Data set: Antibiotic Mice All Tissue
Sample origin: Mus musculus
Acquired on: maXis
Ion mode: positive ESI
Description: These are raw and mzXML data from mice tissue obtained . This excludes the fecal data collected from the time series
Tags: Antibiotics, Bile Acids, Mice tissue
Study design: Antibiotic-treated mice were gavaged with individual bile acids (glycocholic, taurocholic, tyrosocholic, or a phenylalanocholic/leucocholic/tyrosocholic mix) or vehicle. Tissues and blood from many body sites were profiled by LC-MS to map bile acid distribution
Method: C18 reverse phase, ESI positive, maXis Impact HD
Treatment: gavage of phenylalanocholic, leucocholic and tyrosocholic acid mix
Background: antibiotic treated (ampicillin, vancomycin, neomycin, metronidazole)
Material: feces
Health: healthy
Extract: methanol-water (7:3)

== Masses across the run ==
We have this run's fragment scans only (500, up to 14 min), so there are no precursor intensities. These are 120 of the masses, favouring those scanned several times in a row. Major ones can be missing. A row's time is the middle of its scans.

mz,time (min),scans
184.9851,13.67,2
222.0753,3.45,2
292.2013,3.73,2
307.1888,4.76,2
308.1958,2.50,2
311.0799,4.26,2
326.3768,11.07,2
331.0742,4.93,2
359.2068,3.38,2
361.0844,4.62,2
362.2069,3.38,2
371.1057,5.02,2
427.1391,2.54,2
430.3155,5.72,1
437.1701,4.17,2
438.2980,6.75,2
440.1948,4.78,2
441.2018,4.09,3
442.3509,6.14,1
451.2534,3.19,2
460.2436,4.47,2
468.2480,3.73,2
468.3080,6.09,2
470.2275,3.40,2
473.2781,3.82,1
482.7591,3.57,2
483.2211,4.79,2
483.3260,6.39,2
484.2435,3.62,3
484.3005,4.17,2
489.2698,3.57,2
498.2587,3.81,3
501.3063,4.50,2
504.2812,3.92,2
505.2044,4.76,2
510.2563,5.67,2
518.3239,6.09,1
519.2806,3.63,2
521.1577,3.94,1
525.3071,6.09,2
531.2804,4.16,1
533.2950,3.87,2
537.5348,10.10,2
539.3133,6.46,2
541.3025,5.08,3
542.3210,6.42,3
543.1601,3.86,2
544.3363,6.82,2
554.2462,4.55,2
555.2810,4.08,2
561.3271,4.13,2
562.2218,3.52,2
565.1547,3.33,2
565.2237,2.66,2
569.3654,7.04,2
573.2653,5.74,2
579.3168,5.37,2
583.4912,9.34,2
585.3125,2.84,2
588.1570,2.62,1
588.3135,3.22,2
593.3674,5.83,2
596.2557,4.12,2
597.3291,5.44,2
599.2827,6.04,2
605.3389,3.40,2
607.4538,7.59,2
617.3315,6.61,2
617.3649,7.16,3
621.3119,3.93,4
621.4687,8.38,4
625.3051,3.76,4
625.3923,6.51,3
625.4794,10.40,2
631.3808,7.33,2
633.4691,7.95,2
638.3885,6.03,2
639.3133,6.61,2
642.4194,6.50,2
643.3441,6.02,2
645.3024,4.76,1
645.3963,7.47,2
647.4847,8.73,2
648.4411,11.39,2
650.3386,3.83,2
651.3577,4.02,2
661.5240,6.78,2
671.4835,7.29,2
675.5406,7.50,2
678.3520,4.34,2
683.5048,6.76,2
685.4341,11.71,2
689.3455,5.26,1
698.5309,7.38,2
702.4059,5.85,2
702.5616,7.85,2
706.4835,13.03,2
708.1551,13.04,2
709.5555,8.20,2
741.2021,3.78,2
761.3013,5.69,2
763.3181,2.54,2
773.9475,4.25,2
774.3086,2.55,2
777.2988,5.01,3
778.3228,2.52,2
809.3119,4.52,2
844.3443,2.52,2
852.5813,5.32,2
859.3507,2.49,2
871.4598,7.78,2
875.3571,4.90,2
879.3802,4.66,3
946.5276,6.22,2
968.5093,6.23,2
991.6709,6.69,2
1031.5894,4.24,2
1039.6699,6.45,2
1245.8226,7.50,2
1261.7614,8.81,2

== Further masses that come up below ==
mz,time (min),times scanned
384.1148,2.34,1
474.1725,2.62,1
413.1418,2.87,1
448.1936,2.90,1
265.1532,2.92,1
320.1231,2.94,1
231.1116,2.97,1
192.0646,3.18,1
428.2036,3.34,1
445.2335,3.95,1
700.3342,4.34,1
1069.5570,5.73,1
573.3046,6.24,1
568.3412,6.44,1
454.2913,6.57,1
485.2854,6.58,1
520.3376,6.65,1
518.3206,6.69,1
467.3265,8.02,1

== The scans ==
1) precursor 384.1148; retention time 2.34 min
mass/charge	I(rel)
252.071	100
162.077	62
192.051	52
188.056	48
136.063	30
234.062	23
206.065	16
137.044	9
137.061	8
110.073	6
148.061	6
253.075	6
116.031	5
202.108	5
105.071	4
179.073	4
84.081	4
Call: Formula C14H17N5O8, ion [M+H]+. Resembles S-N6-succinyladenosine (n1cn(C2OC(CO)C(O)C2O)c2ncnc(NC(CC(=O)O)C(=O)O)c12) but not peak for peak; possibly an isomer. (Purine nucleosides).
Peaks: 136.063 C7H8N2O+•; 162.077 C7H8N5+; 234.062 C9H8N5O3+

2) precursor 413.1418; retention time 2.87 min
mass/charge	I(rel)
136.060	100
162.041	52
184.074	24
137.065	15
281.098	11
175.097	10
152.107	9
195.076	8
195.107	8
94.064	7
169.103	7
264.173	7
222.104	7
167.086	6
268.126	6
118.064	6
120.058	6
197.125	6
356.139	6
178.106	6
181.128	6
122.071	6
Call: Likely N6-Threonylcarbamoyladenosine, CC(O)C(NC(=O)Nc1ncnc2c1ncn2C1OC(CO)C(O)C1O)C(=O)O or a close isomer (C15H20N6O8, [M+H]+). Class: Purine nucleosides.
Peaks: 94.064 C6H8N+; 118.064 C8H8N+; 122.071 C6H8N3+; 152.107 C9H14NO+; 162.041 C6H4N5O+; 178.106 C7H16NO4+; 195.076 C9H11N2O3+; 281.098 C10H13N6O4+
Candidates for C15H20N6O8 [M+H]+, with the chance of each: N6-Threonylcarbamoyladenosine, CC(O)C(NC(=O)Nc1ncnc2c1ncn2C1OC(CO)C(O)C1O)C(=O)O (0.45); other (0.55)

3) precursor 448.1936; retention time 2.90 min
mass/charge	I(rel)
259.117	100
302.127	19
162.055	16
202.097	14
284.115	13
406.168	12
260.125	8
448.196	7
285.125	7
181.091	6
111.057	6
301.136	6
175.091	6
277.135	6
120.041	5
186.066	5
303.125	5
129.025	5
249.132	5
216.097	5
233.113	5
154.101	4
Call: Tentatively NC1=NC2NCC(CNc3ccc(C(=O)NC(CCC(=O)O)C(=O)O)cc3)NC2C(=O)N1 (C19H25N7O6, [M+H]+). Class: Carboxylic acids and derivatives. This scan alone may not settle the call.
Peaks: 162.055 C9H8NO2+; 186.066 C10H8N3O+; 202.097 C11H12N3O+; 216.097 C8H14N3O4+; 249.132 C11H21O6+; 284.115 C14H14N5O2+; 285.125 C16H17N2O3+; 303.125 C18H15N4O+; 406.168 C18H24N5O6+ (loss of CH2N2); 448.196 precursor
Candidates for C19H25N7O6 [M+H]+, with the chance of each: NC1=NC2NCC(CNc3ccc(C(=O)NC(CCC(=O)O)C(=O)O)cc3)NC2C(=O)N1 (0.52); other (0.48)

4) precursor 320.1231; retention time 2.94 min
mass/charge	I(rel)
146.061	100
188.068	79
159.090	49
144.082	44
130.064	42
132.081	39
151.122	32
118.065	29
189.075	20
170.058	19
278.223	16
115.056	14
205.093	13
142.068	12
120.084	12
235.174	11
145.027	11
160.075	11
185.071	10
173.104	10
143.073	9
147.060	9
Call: [M+H]+ of C15H17N3O5; a weak lead is O=C(CCC(=O)NC(Cc1c[nH]c2ccccc12)C(=O)O)NO or something close to it. Class: Carboxylic acids and derivatives.
Peaks: 118.065 C8H8N+; 130.064 C9H8N+; 132.081 C9H10N+; 146.061 C9H8NO+; 151.122 C9H15N2+; 160.075 C10H10NO+; 170.058 C8H10O4+•; 185.071 C11H9N2O+

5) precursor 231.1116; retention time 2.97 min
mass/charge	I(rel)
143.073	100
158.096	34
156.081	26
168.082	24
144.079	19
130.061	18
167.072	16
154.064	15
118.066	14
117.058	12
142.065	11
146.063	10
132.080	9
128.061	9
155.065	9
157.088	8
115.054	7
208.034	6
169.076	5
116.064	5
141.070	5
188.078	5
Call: Tetrahydroharman-3-carboxylic acid, C13H14N2O2, [M+H]+, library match (level 2). SMILES CC1NC(C(=O)O)Cc2c1[nH]c1ccccc21.
Peaks: 115.054 C9H7+; 117.058 C8H7N+•; 118.066 C8H8N+; 141.070 C11H9+ (loss of C2H6N2O2); 142.065 C10H8N+ (loss of C3H7NO2); 143.073 C10H9N+•; 154.064 C11H8N+ (loss of C2H7NO2); 156.081 C11H10N+ (loss of C2H5NO2); 158.096 C11H12N+ (loss of C2H3NO2); 167.072 C12H9N+•

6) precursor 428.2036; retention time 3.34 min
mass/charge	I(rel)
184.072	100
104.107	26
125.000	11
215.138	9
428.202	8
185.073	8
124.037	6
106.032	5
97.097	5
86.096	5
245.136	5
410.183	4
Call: Probably LPC 9:1;O2, C17H34NO9P, as [M+H]+.
Peaks: 86.096 C5H12N+; 104.107 C5H14NO+; 125.000 C2H6O4P+; 184.072 C5H15NO4P+; 245.136 C12H21O5+; 428.202 precursor

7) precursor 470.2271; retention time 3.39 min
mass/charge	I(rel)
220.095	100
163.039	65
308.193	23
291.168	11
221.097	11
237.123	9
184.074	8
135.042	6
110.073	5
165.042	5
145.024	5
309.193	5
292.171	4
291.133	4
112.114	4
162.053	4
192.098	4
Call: C25H31N3O6, [M+H]+: Di-caffeoyl-spermidine or an isomer (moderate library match). O=C(C=Cc1ccc(O)c(O)c1)NCCCCNCCCNC(=O)C=Cc1ccc(O)c(O)c1.
Peaks: 163.039 C9H7O3+; 220.095 C12H14NO3+; 291.168 C16H23N2O3+

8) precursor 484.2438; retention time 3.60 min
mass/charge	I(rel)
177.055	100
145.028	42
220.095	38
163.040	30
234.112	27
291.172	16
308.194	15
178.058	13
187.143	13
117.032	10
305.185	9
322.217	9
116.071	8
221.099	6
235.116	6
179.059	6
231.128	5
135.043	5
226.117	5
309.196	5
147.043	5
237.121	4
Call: Caffeoyl,feruloyl-spermidine, COc1cc(C=CC(=O)NCCCCNCCCNC(=O)C=Cc2ccc(O)c(O)c2)ccc1O or a close isomer (C26H33N3O6, [M+H]+).
Peaks: 116.071 C5H10NO2+; 135.043 C8H7O2+; 145.028 C9H5O2+; 147.043 C9H7O2+; 163.040 C9H7O3+; 177.055 C10H9O3+; 187.143 C9H19N2O2+; 220.095 C12H14NO3+; 226.117 C10H16N3O3+; 234.112 C13H16NO3+; 305.185 C17H25N2O3+; 322.217 C22H28NO+
Candidates for C26H33N3O6 [M+H]+, with the chance of each: Caffeoyl,feruloyl-spermidine, COc1cc(C=CC(=O)NCCCCNCCCNC(=O)C=Cc2ccc(O)c(O)c2)ccc1O (0.18); COc1cc(C=CC(=O)N(CCCCN)CCCNC(=O)C=Cc2ccc(O)c(O)c2)ccc1O (in silico) (0.03); other (0.79)

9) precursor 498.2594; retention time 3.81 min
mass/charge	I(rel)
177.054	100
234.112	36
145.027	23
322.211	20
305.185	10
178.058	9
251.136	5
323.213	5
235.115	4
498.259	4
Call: Level 2: Di-feruloyl-spermidine | C27H35N3O6 | [M+H]+ | COc1cc(C=CC(=O)NCCCCNCCCNC(=O)C=Cc2ccc(O)c(OC)c2)ccc1O. Compound class: Benzenoids / Phenols.
Peaks: 145.027 C9H5O2+; 177.054 C10H9O3+ feruloyl acylium; 234.112 C13H16NO3+ from *CCCNC(=O)C=Cc1ccc(O)c(OC)c1; 305.185 C17H25N2O3+; 322.211 C17H28N3O3+; 498.259 precursor

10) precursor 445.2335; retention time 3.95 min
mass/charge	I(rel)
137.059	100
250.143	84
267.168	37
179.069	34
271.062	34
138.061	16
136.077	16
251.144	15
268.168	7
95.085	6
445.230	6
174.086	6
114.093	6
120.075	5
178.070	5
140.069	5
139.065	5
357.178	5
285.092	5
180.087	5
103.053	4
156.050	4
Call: Tentatively JBIR-94, COc1cc(CCC(=O)NCCCCNC(=O)CCc2ccc(O)c(OC)c2)ccc1O (C24H32N2O6, [M+H]+).
Peaks: 95.085 C7H11+; 137.059 C8H9O2+; 156.050 C3H10NO6+; 178.070 C6H12NO5+; 179.069 C10H11O3+; 180.087 C6H14NO5+; 250.143 C14H20NO3+; 267.168 C14H23N2O3+; 268.168 C18H22NO+; 357.178 C20H25N2O4+ (loss of C4H8O2); 445.230 precursor
Candidates for C24H32N2O6 [M+H]+, with the chance of each: JBIR-94, COc1cc(CCC(=O)NCCCCNC(=O)CCc2ccc(O)c(OC)c2)ccc1O (0.56); COc1ccc(CCC(=O)NCCCCNC(=O)CCc2ccc(OC)c(O)c2)cc1O (in silico) (0.03); other (0.41)

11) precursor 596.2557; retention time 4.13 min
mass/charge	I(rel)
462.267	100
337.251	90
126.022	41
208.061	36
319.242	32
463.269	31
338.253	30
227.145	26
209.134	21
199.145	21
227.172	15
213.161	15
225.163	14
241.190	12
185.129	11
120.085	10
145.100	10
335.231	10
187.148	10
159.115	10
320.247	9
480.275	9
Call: [M+H]+ of C26H45NO10S2; a weak lead is 3-Sulfocholyltaurine, CC(CCC(=O)NCCS(=O)(=O)O)C1CCC2C3C(O)CC4CC(OS(=O)(=O)O)CCC4(C)C3CC(O)C12C or something close to it. Class: Steroids and steroid derivatives.
Peaks: 120.085 C5H14NS+; 126.022 C2H8NO3S+; 145.100 C11H13+; 187.148 C14H19+; 208.061 C10H10NO4+; 209.134 C13H21S+; 225.163 C17H21+; 227.145 C13H23OS+; 319.242 C24H31+; 337.251 C24H33O+
Candidates for C26H45NO10S2 [M+H]+, with the chance of each: 3-Sulfocholyltaurine, CC(CCC(=O)NCCS(=O)(=O)O)C1CCC2C3C(O)CC4CC(OS(=O)(=O)O)CCC4(C)C3CC(O)C12C (0.40); CC(CCC(=O)NCCS(=O)(=O)O)C1CCC2C3C(OS(=O)(=O)O)CC4CC(O)CCC4(C)C3CC(O)C12C (0.13); CC(CCC(=O)NCCS(=O)(=O)O)C1CCC2C3C(OS(=O)(=O)O)C(O)C4CC(O)CCC4(C)C3CCC12C (0.06); other (0.41)

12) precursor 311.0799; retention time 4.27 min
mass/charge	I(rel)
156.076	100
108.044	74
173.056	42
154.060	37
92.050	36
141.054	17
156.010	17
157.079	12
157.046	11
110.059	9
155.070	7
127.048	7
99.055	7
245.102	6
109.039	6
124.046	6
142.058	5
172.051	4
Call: Tentative: Sulfadimethoxine (C12H14N4O4S, [M+H]+), COc1cc(NS(=O)(=O)c2ccc(N)cc2)nc(OC)n1, or a close isomer. The isomer Sulfadoxine (COc1ncnc(NS(=O)(=O)c2ccc(N)cc2)c1OC) fits about as well. Belongs to Benzenoids > Benzene and substituted derivatives.
Peaks: 92.050 C6H6N+; 99.055 C4H7N2O+; 108.044 C6H6NO+; 110.059 C6H8NO+; 141.054 C7H9O3+; 154.060 C6H8N3O2+; 155.070 C8H11O3+; 156.076 C6H10N3O2+; 173.056 C6H9N2O4+; 245.102 C12H13N4O2+ (loss of H2O2S)

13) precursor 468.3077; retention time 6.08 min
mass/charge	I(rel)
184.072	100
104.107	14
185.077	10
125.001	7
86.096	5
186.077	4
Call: Level 3: LPC 14:0 | C22H46NO7P | [M+H]+.
Peaks: 86.096 C5H12N+; 104.107 C5H14NO+; 125.001 C2H6O4P+; 184.072 C5H15NO4P+

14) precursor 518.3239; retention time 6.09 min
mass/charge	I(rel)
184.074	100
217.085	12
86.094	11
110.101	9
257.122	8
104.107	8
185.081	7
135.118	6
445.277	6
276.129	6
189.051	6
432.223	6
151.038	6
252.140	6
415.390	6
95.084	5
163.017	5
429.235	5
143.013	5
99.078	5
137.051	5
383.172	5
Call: [M+H]+ of LPC 18:3, C26H48NO7P (rule-based lipid annotation). Double-bond position and branching are not determined.
Peaks: 104.107 C5H14NO+; 151.038 C8H7O3+; 185.081 C9H13O4+; 189.051 C4H14O6P+; 217.085 C13H13O3+

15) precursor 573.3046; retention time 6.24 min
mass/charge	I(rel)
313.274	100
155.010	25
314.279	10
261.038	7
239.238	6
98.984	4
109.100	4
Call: Probably LPI 16:0, C25H49O12P, as [M+H]+.
Peaks: 98.984 H4O4P+; 109.100 C8H13+; 155.010 C3H8O5P+; 239.238 C16H31O+; 313.274 C19H37O3+

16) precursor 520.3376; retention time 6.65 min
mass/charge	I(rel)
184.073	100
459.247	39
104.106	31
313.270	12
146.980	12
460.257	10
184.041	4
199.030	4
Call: Tentatively the lipid LPC 18:2 (C26H50NO7P, [M+H]+).
Peaks: 104.106 C5H14NO+; 184.073 C5H15NO4P+

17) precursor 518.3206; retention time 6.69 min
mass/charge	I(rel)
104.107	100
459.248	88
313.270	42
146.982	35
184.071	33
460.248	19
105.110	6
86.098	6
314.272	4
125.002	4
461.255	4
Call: [M+Na]+ of LPC 16:0, C24H50NO7P.
Peaks: 104.107 C5H14NO+; 146.982 C2H5NaO4P+; 459.248 C21H41NaO7P+ (loss of C3H9N)

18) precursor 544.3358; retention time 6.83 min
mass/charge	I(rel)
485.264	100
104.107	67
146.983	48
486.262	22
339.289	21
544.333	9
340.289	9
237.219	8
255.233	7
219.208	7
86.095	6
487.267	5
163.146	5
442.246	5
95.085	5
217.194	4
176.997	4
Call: [M+Na]+ of C26H52NO7P. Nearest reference: LPC 18:1; the fit is partial. Double-bond position and branching are not determined. (lysophosphatidylcholine).
Peaks: 95.085 C7H11+; 104.107 C5H14NO+; 146.983 C4H4O4P+; 339.289 C21H39O3+; 485.264 C23H43NaO7P+ (loss of C3H9N); 544.333 precursor

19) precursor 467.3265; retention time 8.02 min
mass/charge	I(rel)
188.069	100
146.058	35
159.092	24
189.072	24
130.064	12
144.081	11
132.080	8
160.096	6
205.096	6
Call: C29H42N2O3, seen as [M+H]+: FA 18:2 amide of tryptophan. The chain is known only by its carbons and double bonds.
Peaks: 132.080 C9H10N+; 144.081 C10H10N+; 159.092 C10H11N2+; 188.069 C11H10NO2+; 205.096 C11H13N2O2+

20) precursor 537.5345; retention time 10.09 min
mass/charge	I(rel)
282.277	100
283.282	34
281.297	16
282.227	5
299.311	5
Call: Likely N-[2-(hexadecanoylamino)ethyl]hexadecanamide, CCCCCCCCCCCCCCCC(=O)NCCNC(=O)CCCCCCCCCCCCCCC or a close isomer (C34H68N2O2, [M+H]+). Class: Fatty Acyls.
Peaks: 282.277 C18H36NO+

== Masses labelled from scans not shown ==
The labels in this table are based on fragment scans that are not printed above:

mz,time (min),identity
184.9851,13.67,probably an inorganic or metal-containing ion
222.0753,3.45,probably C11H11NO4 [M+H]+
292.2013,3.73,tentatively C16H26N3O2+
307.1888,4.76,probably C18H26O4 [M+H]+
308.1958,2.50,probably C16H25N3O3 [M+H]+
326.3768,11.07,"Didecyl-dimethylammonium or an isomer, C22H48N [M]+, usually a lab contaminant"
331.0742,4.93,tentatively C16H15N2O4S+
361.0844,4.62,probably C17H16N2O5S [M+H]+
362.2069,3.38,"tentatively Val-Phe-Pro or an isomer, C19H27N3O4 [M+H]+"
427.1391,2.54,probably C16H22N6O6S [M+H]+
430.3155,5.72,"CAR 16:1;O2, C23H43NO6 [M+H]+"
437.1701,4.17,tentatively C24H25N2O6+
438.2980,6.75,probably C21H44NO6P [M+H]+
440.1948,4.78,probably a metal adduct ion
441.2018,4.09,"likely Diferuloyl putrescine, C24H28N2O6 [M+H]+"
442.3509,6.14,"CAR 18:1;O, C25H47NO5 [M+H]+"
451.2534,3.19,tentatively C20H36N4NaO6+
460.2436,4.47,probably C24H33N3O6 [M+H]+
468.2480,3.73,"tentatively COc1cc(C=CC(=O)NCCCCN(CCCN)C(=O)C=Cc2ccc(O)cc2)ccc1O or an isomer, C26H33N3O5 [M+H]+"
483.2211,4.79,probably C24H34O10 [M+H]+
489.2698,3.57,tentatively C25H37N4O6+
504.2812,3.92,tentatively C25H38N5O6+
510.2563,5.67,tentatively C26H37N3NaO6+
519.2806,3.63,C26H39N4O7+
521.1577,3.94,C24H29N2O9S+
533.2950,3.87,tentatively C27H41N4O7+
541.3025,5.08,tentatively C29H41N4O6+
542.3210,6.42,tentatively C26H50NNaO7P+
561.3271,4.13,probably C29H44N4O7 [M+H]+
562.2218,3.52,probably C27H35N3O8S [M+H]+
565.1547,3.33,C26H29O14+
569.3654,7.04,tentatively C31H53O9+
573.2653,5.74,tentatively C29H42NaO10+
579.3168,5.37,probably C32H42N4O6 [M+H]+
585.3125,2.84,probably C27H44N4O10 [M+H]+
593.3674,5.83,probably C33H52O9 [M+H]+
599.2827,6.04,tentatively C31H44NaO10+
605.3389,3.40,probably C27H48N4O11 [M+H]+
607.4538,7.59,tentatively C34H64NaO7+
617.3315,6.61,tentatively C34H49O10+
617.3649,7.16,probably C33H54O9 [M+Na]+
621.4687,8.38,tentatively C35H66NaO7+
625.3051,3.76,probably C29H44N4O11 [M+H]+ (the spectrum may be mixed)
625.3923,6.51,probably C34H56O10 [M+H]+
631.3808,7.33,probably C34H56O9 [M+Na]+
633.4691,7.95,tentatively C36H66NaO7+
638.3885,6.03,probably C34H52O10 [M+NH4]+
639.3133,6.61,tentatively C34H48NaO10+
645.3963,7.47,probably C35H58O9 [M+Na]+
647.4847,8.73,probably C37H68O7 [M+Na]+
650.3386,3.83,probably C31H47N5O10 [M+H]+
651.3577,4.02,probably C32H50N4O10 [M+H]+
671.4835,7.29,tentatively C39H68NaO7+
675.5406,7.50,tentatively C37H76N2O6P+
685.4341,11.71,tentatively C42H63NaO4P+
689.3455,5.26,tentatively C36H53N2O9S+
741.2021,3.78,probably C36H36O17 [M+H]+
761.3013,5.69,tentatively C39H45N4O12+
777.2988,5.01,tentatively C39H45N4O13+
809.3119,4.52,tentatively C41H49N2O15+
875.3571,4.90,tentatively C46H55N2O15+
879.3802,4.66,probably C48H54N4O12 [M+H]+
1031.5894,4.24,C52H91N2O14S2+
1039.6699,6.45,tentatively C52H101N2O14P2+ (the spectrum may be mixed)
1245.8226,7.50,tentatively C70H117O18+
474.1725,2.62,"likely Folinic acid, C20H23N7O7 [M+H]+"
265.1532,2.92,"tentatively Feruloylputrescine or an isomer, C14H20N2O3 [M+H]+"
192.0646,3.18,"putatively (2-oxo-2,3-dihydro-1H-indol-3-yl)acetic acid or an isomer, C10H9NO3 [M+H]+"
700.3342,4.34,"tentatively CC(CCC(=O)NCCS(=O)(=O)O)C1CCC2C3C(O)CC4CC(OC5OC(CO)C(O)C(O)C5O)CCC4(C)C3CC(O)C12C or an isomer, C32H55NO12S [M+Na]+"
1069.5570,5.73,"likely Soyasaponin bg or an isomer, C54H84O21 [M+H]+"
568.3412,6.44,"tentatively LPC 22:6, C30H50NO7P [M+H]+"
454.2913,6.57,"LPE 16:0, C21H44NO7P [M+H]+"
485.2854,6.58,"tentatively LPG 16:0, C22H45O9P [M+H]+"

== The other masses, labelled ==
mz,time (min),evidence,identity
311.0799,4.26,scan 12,"tentatively Sulfadimethoxine or an isomer, C12H14N4O4S [M+H]+, often an added standard"
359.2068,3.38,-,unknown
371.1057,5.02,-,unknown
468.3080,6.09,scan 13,"LPC 14:0, C22H46NO7P [M+H]+"
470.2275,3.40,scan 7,"tentatively Di-caffeoyl-spermidine or an isomer, C25H31N3O6 [M+H]+"
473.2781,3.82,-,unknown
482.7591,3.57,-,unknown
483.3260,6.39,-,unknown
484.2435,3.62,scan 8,"Caffeoyl,feruloyl-spermidine or an isomer, C26H33N3O6 [M+H]+"
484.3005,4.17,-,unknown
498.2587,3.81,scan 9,"putatively Di-feruloyl-spermidine, C27H35N3O6 [M+H]+"
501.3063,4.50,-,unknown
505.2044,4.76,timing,probably [M+Na]+ of the molecule that gives 483.2211 (C24H34O10)
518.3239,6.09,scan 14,"LPC 18:3, C26H48NO7P [M+H]+"
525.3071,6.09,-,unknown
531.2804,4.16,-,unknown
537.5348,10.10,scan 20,"likely N-[2-(hexadecanoylamino)ethyl]hexadecanamide or an isomer, C34H68N2O2 [M+H]+, usually a lab contaminant"
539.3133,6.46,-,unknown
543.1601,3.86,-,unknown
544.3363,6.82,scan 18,"tentatively LPC 18:1 or an isomer, C26H52NO7P [M+Na]+"
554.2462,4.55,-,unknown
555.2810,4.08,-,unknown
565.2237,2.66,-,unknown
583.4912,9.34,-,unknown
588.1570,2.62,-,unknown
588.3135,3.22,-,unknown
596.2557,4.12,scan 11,"tentatively 3-Sulfocholyltaurine or an isomer, C26H45NO10S2 [M+H]+"
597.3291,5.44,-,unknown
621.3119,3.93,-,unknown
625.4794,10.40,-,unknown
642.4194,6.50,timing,probably [M+NH4]+ of the molecule that gives 625.3923 (C34H56O10)
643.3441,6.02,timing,probably [M+Na]+ of the molecule that gives 638.3885 (C34H52O10)
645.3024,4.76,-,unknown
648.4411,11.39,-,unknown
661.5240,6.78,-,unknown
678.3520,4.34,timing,probably [M+H]+ of the molecule that gives 700.3342 (C32H55NO12S)
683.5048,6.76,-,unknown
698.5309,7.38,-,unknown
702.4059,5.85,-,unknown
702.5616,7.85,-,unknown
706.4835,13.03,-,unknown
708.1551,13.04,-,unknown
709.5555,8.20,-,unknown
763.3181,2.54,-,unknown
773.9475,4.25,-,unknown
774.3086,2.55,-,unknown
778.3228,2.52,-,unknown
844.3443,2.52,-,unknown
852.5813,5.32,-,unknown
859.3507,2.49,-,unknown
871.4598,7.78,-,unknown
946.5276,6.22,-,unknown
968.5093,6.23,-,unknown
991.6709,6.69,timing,probably [2M+H]+ of the molecule that gives 518.3206 (LPC 16:0)
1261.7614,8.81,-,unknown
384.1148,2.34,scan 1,"tentatively S-N6-succinyladenosine or an isomer, C14H17N5O8 [M+H]+"
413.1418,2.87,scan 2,"likely N6-Threonylcarbamoyladenosine or an isomer, C15H20N6O8 [M+H]+"
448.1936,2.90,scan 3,"tentatively NC1=NC2NCC(CNc3ccc(C(=O)NC(CCC(=O)O)C(=O)O)cc3)NC2C(=O)N1, C19H25N7O6 [M+H]+"
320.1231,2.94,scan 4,"tentatively O=C(CCC(=O)NC(Cc1c[nH]c2ccccc12)C(=O)O)NO or an isomer, C15H17N3O5 [M+H]+"
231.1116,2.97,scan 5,"putatively Tetrahydroharman-3-carboxylic acid, C13H14N2O2 [M+H]+"
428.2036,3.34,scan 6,"likely LPC 9:1;O2, C17H34NO9P [M+H]+"
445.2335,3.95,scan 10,"tentatively JBIR-94, C24H32N2O6 [M+H]+"
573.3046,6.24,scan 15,"likely LPI 16:0, C25H49O12P [M+H]+"
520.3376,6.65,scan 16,"tentatively LPC 18:2, C26H50NO7P [M+H]+"
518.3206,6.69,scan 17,"LPC 16:0, C24H50NO7P [M+Na]+"
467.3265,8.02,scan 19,"putatively FA 18:2 amide of tryptophan, C29H42N2O3 [M+H]+"

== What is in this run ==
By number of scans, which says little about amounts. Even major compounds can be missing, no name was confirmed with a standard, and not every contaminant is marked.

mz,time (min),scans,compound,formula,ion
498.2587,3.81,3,putatively Di-feruloyl-spermidine,C27H35N3O6,[M+H]+
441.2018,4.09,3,likely Diferuloyl putrescine,C24H28N2O6,[M+H]+
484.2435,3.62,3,"Caffeoyl,feruloyl-spermidine or an isomer",C26H33N3O6,[M+H]+
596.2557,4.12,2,tentatively 3-Sulfocholyltaurine or an isomer,C26H45NO10S2,[M+H]+
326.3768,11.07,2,"Didecyl-dimethylammonium or an isomer, usually a lab contaminant",C22H48N,[M]+
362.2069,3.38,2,tentatively Val-Phe-Pro or an isomer,C19H27N3O4,[M+H]+
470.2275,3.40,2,tentatively Di-caffeoyl-spermidine or an isomer,C25H31N3O6,[M+H]+
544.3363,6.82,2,tentatively LPC 18:1 or an isomer,C26H52NO7P,[M+Na]+
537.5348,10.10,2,"likely N-[2-(hexadecanoylamino)ethyl]hexadecanamide or an isomer, usually a lab contaminant",C34H68N2O2,[M+H]+
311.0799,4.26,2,"tentatively Sulfadimethoxine or an isomer, often an added standard",C12H14N4O4S,[M+H]+
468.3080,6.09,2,LPC 14:0,C22H46NO7P,[M+H]+
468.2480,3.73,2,tentatively COc1cc(C=CC(=O)NCCCCN(CCCN)C(=O)C=Cc2ccc(O)cc2)ccc1O or an isomer,C26H33N3O5,[M+H]+
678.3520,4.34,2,tentatively CC(CCC(=O)NCCS(=O)(=O)O)C1CCC2C3C(O)CC4CC(OC5OC(CO)C(O)C(O)C5O)CCC4(C)C3CC(O)C12C or an isomer,C32H55NO12S,probably [M+H]+
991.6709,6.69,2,LPC 16:0,C24H50NO7P,probably [2M+H]+
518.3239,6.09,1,LPC 18:3,C26H48NO7P,[M+H]+
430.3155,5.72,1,CAR 16:1;O2,C23H43NO6,[M+H]+
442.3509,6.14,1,CAR 18:1;O,C25H47NO5,[M+H]+
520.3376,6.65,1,tentatively LPC 18:2,C26H50NO7P,[M+H]+
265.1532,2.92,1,tentatively Feruloylputrescine or an isomer,C14H20N2O3,[M+H]+
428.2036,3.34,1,likely LPC 9:1;O2,C17H34NO9P,[M+H]+
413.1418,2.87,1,likely N6-Threonylcarbamoyladenosine or an isomer,C15H20N6O8,[M+H]+
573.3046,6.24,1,likely LPI 16:0,C25H49O12P,[M+H]+
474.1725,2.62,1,likely Folinic acid,C20H23N7O7,[M+H]+
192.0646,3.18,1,"putatively (2-oxo-2,3-dihydro-1H-indol-3-yl)acetic acid or an isomer",C10H9NO3,[M+H]+
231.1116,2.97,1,putatively Tetrahydroharman-3-carboxylic acid,C13H14N2O2,[M+H]+
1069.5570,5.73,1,likely Soyasaponin bg or an isomer,C54H84O21,[M+H]+
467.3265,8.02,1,putatively FA 18:2 amide of tryptophan,C29H42N2O3,[M+H]+
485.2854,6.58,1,tentatively LPG 16:0,C22H45O9P,[M+H]+
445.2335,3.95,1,tentatively JBIR-94,C24H32N2O6,[M+H]+
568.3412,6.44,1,tentatively LPC 22:6,C30H50NO7P,[M+H]+
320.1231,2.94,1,tentatively O=C(CCC(=O)NC(Cc1c[nH]c2ccccc12)C(=O)O)NO or an isomer,C15H17N3O5,[M+H]+
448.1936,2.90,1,tentatively NC1=NC2NCC(CNc3ccc(C(=O)NC(CCC(=O)O)C(=O)O)cc3)NC2C(=O)N1,C19H25N7O6,[M+H]+
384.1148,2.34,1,tentatively S-N6-succinyladenosine or an isomer,C14H17N5O8,[M+H]+
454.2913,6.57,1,LPE 16:0,C21H44NO7P,[M+H]+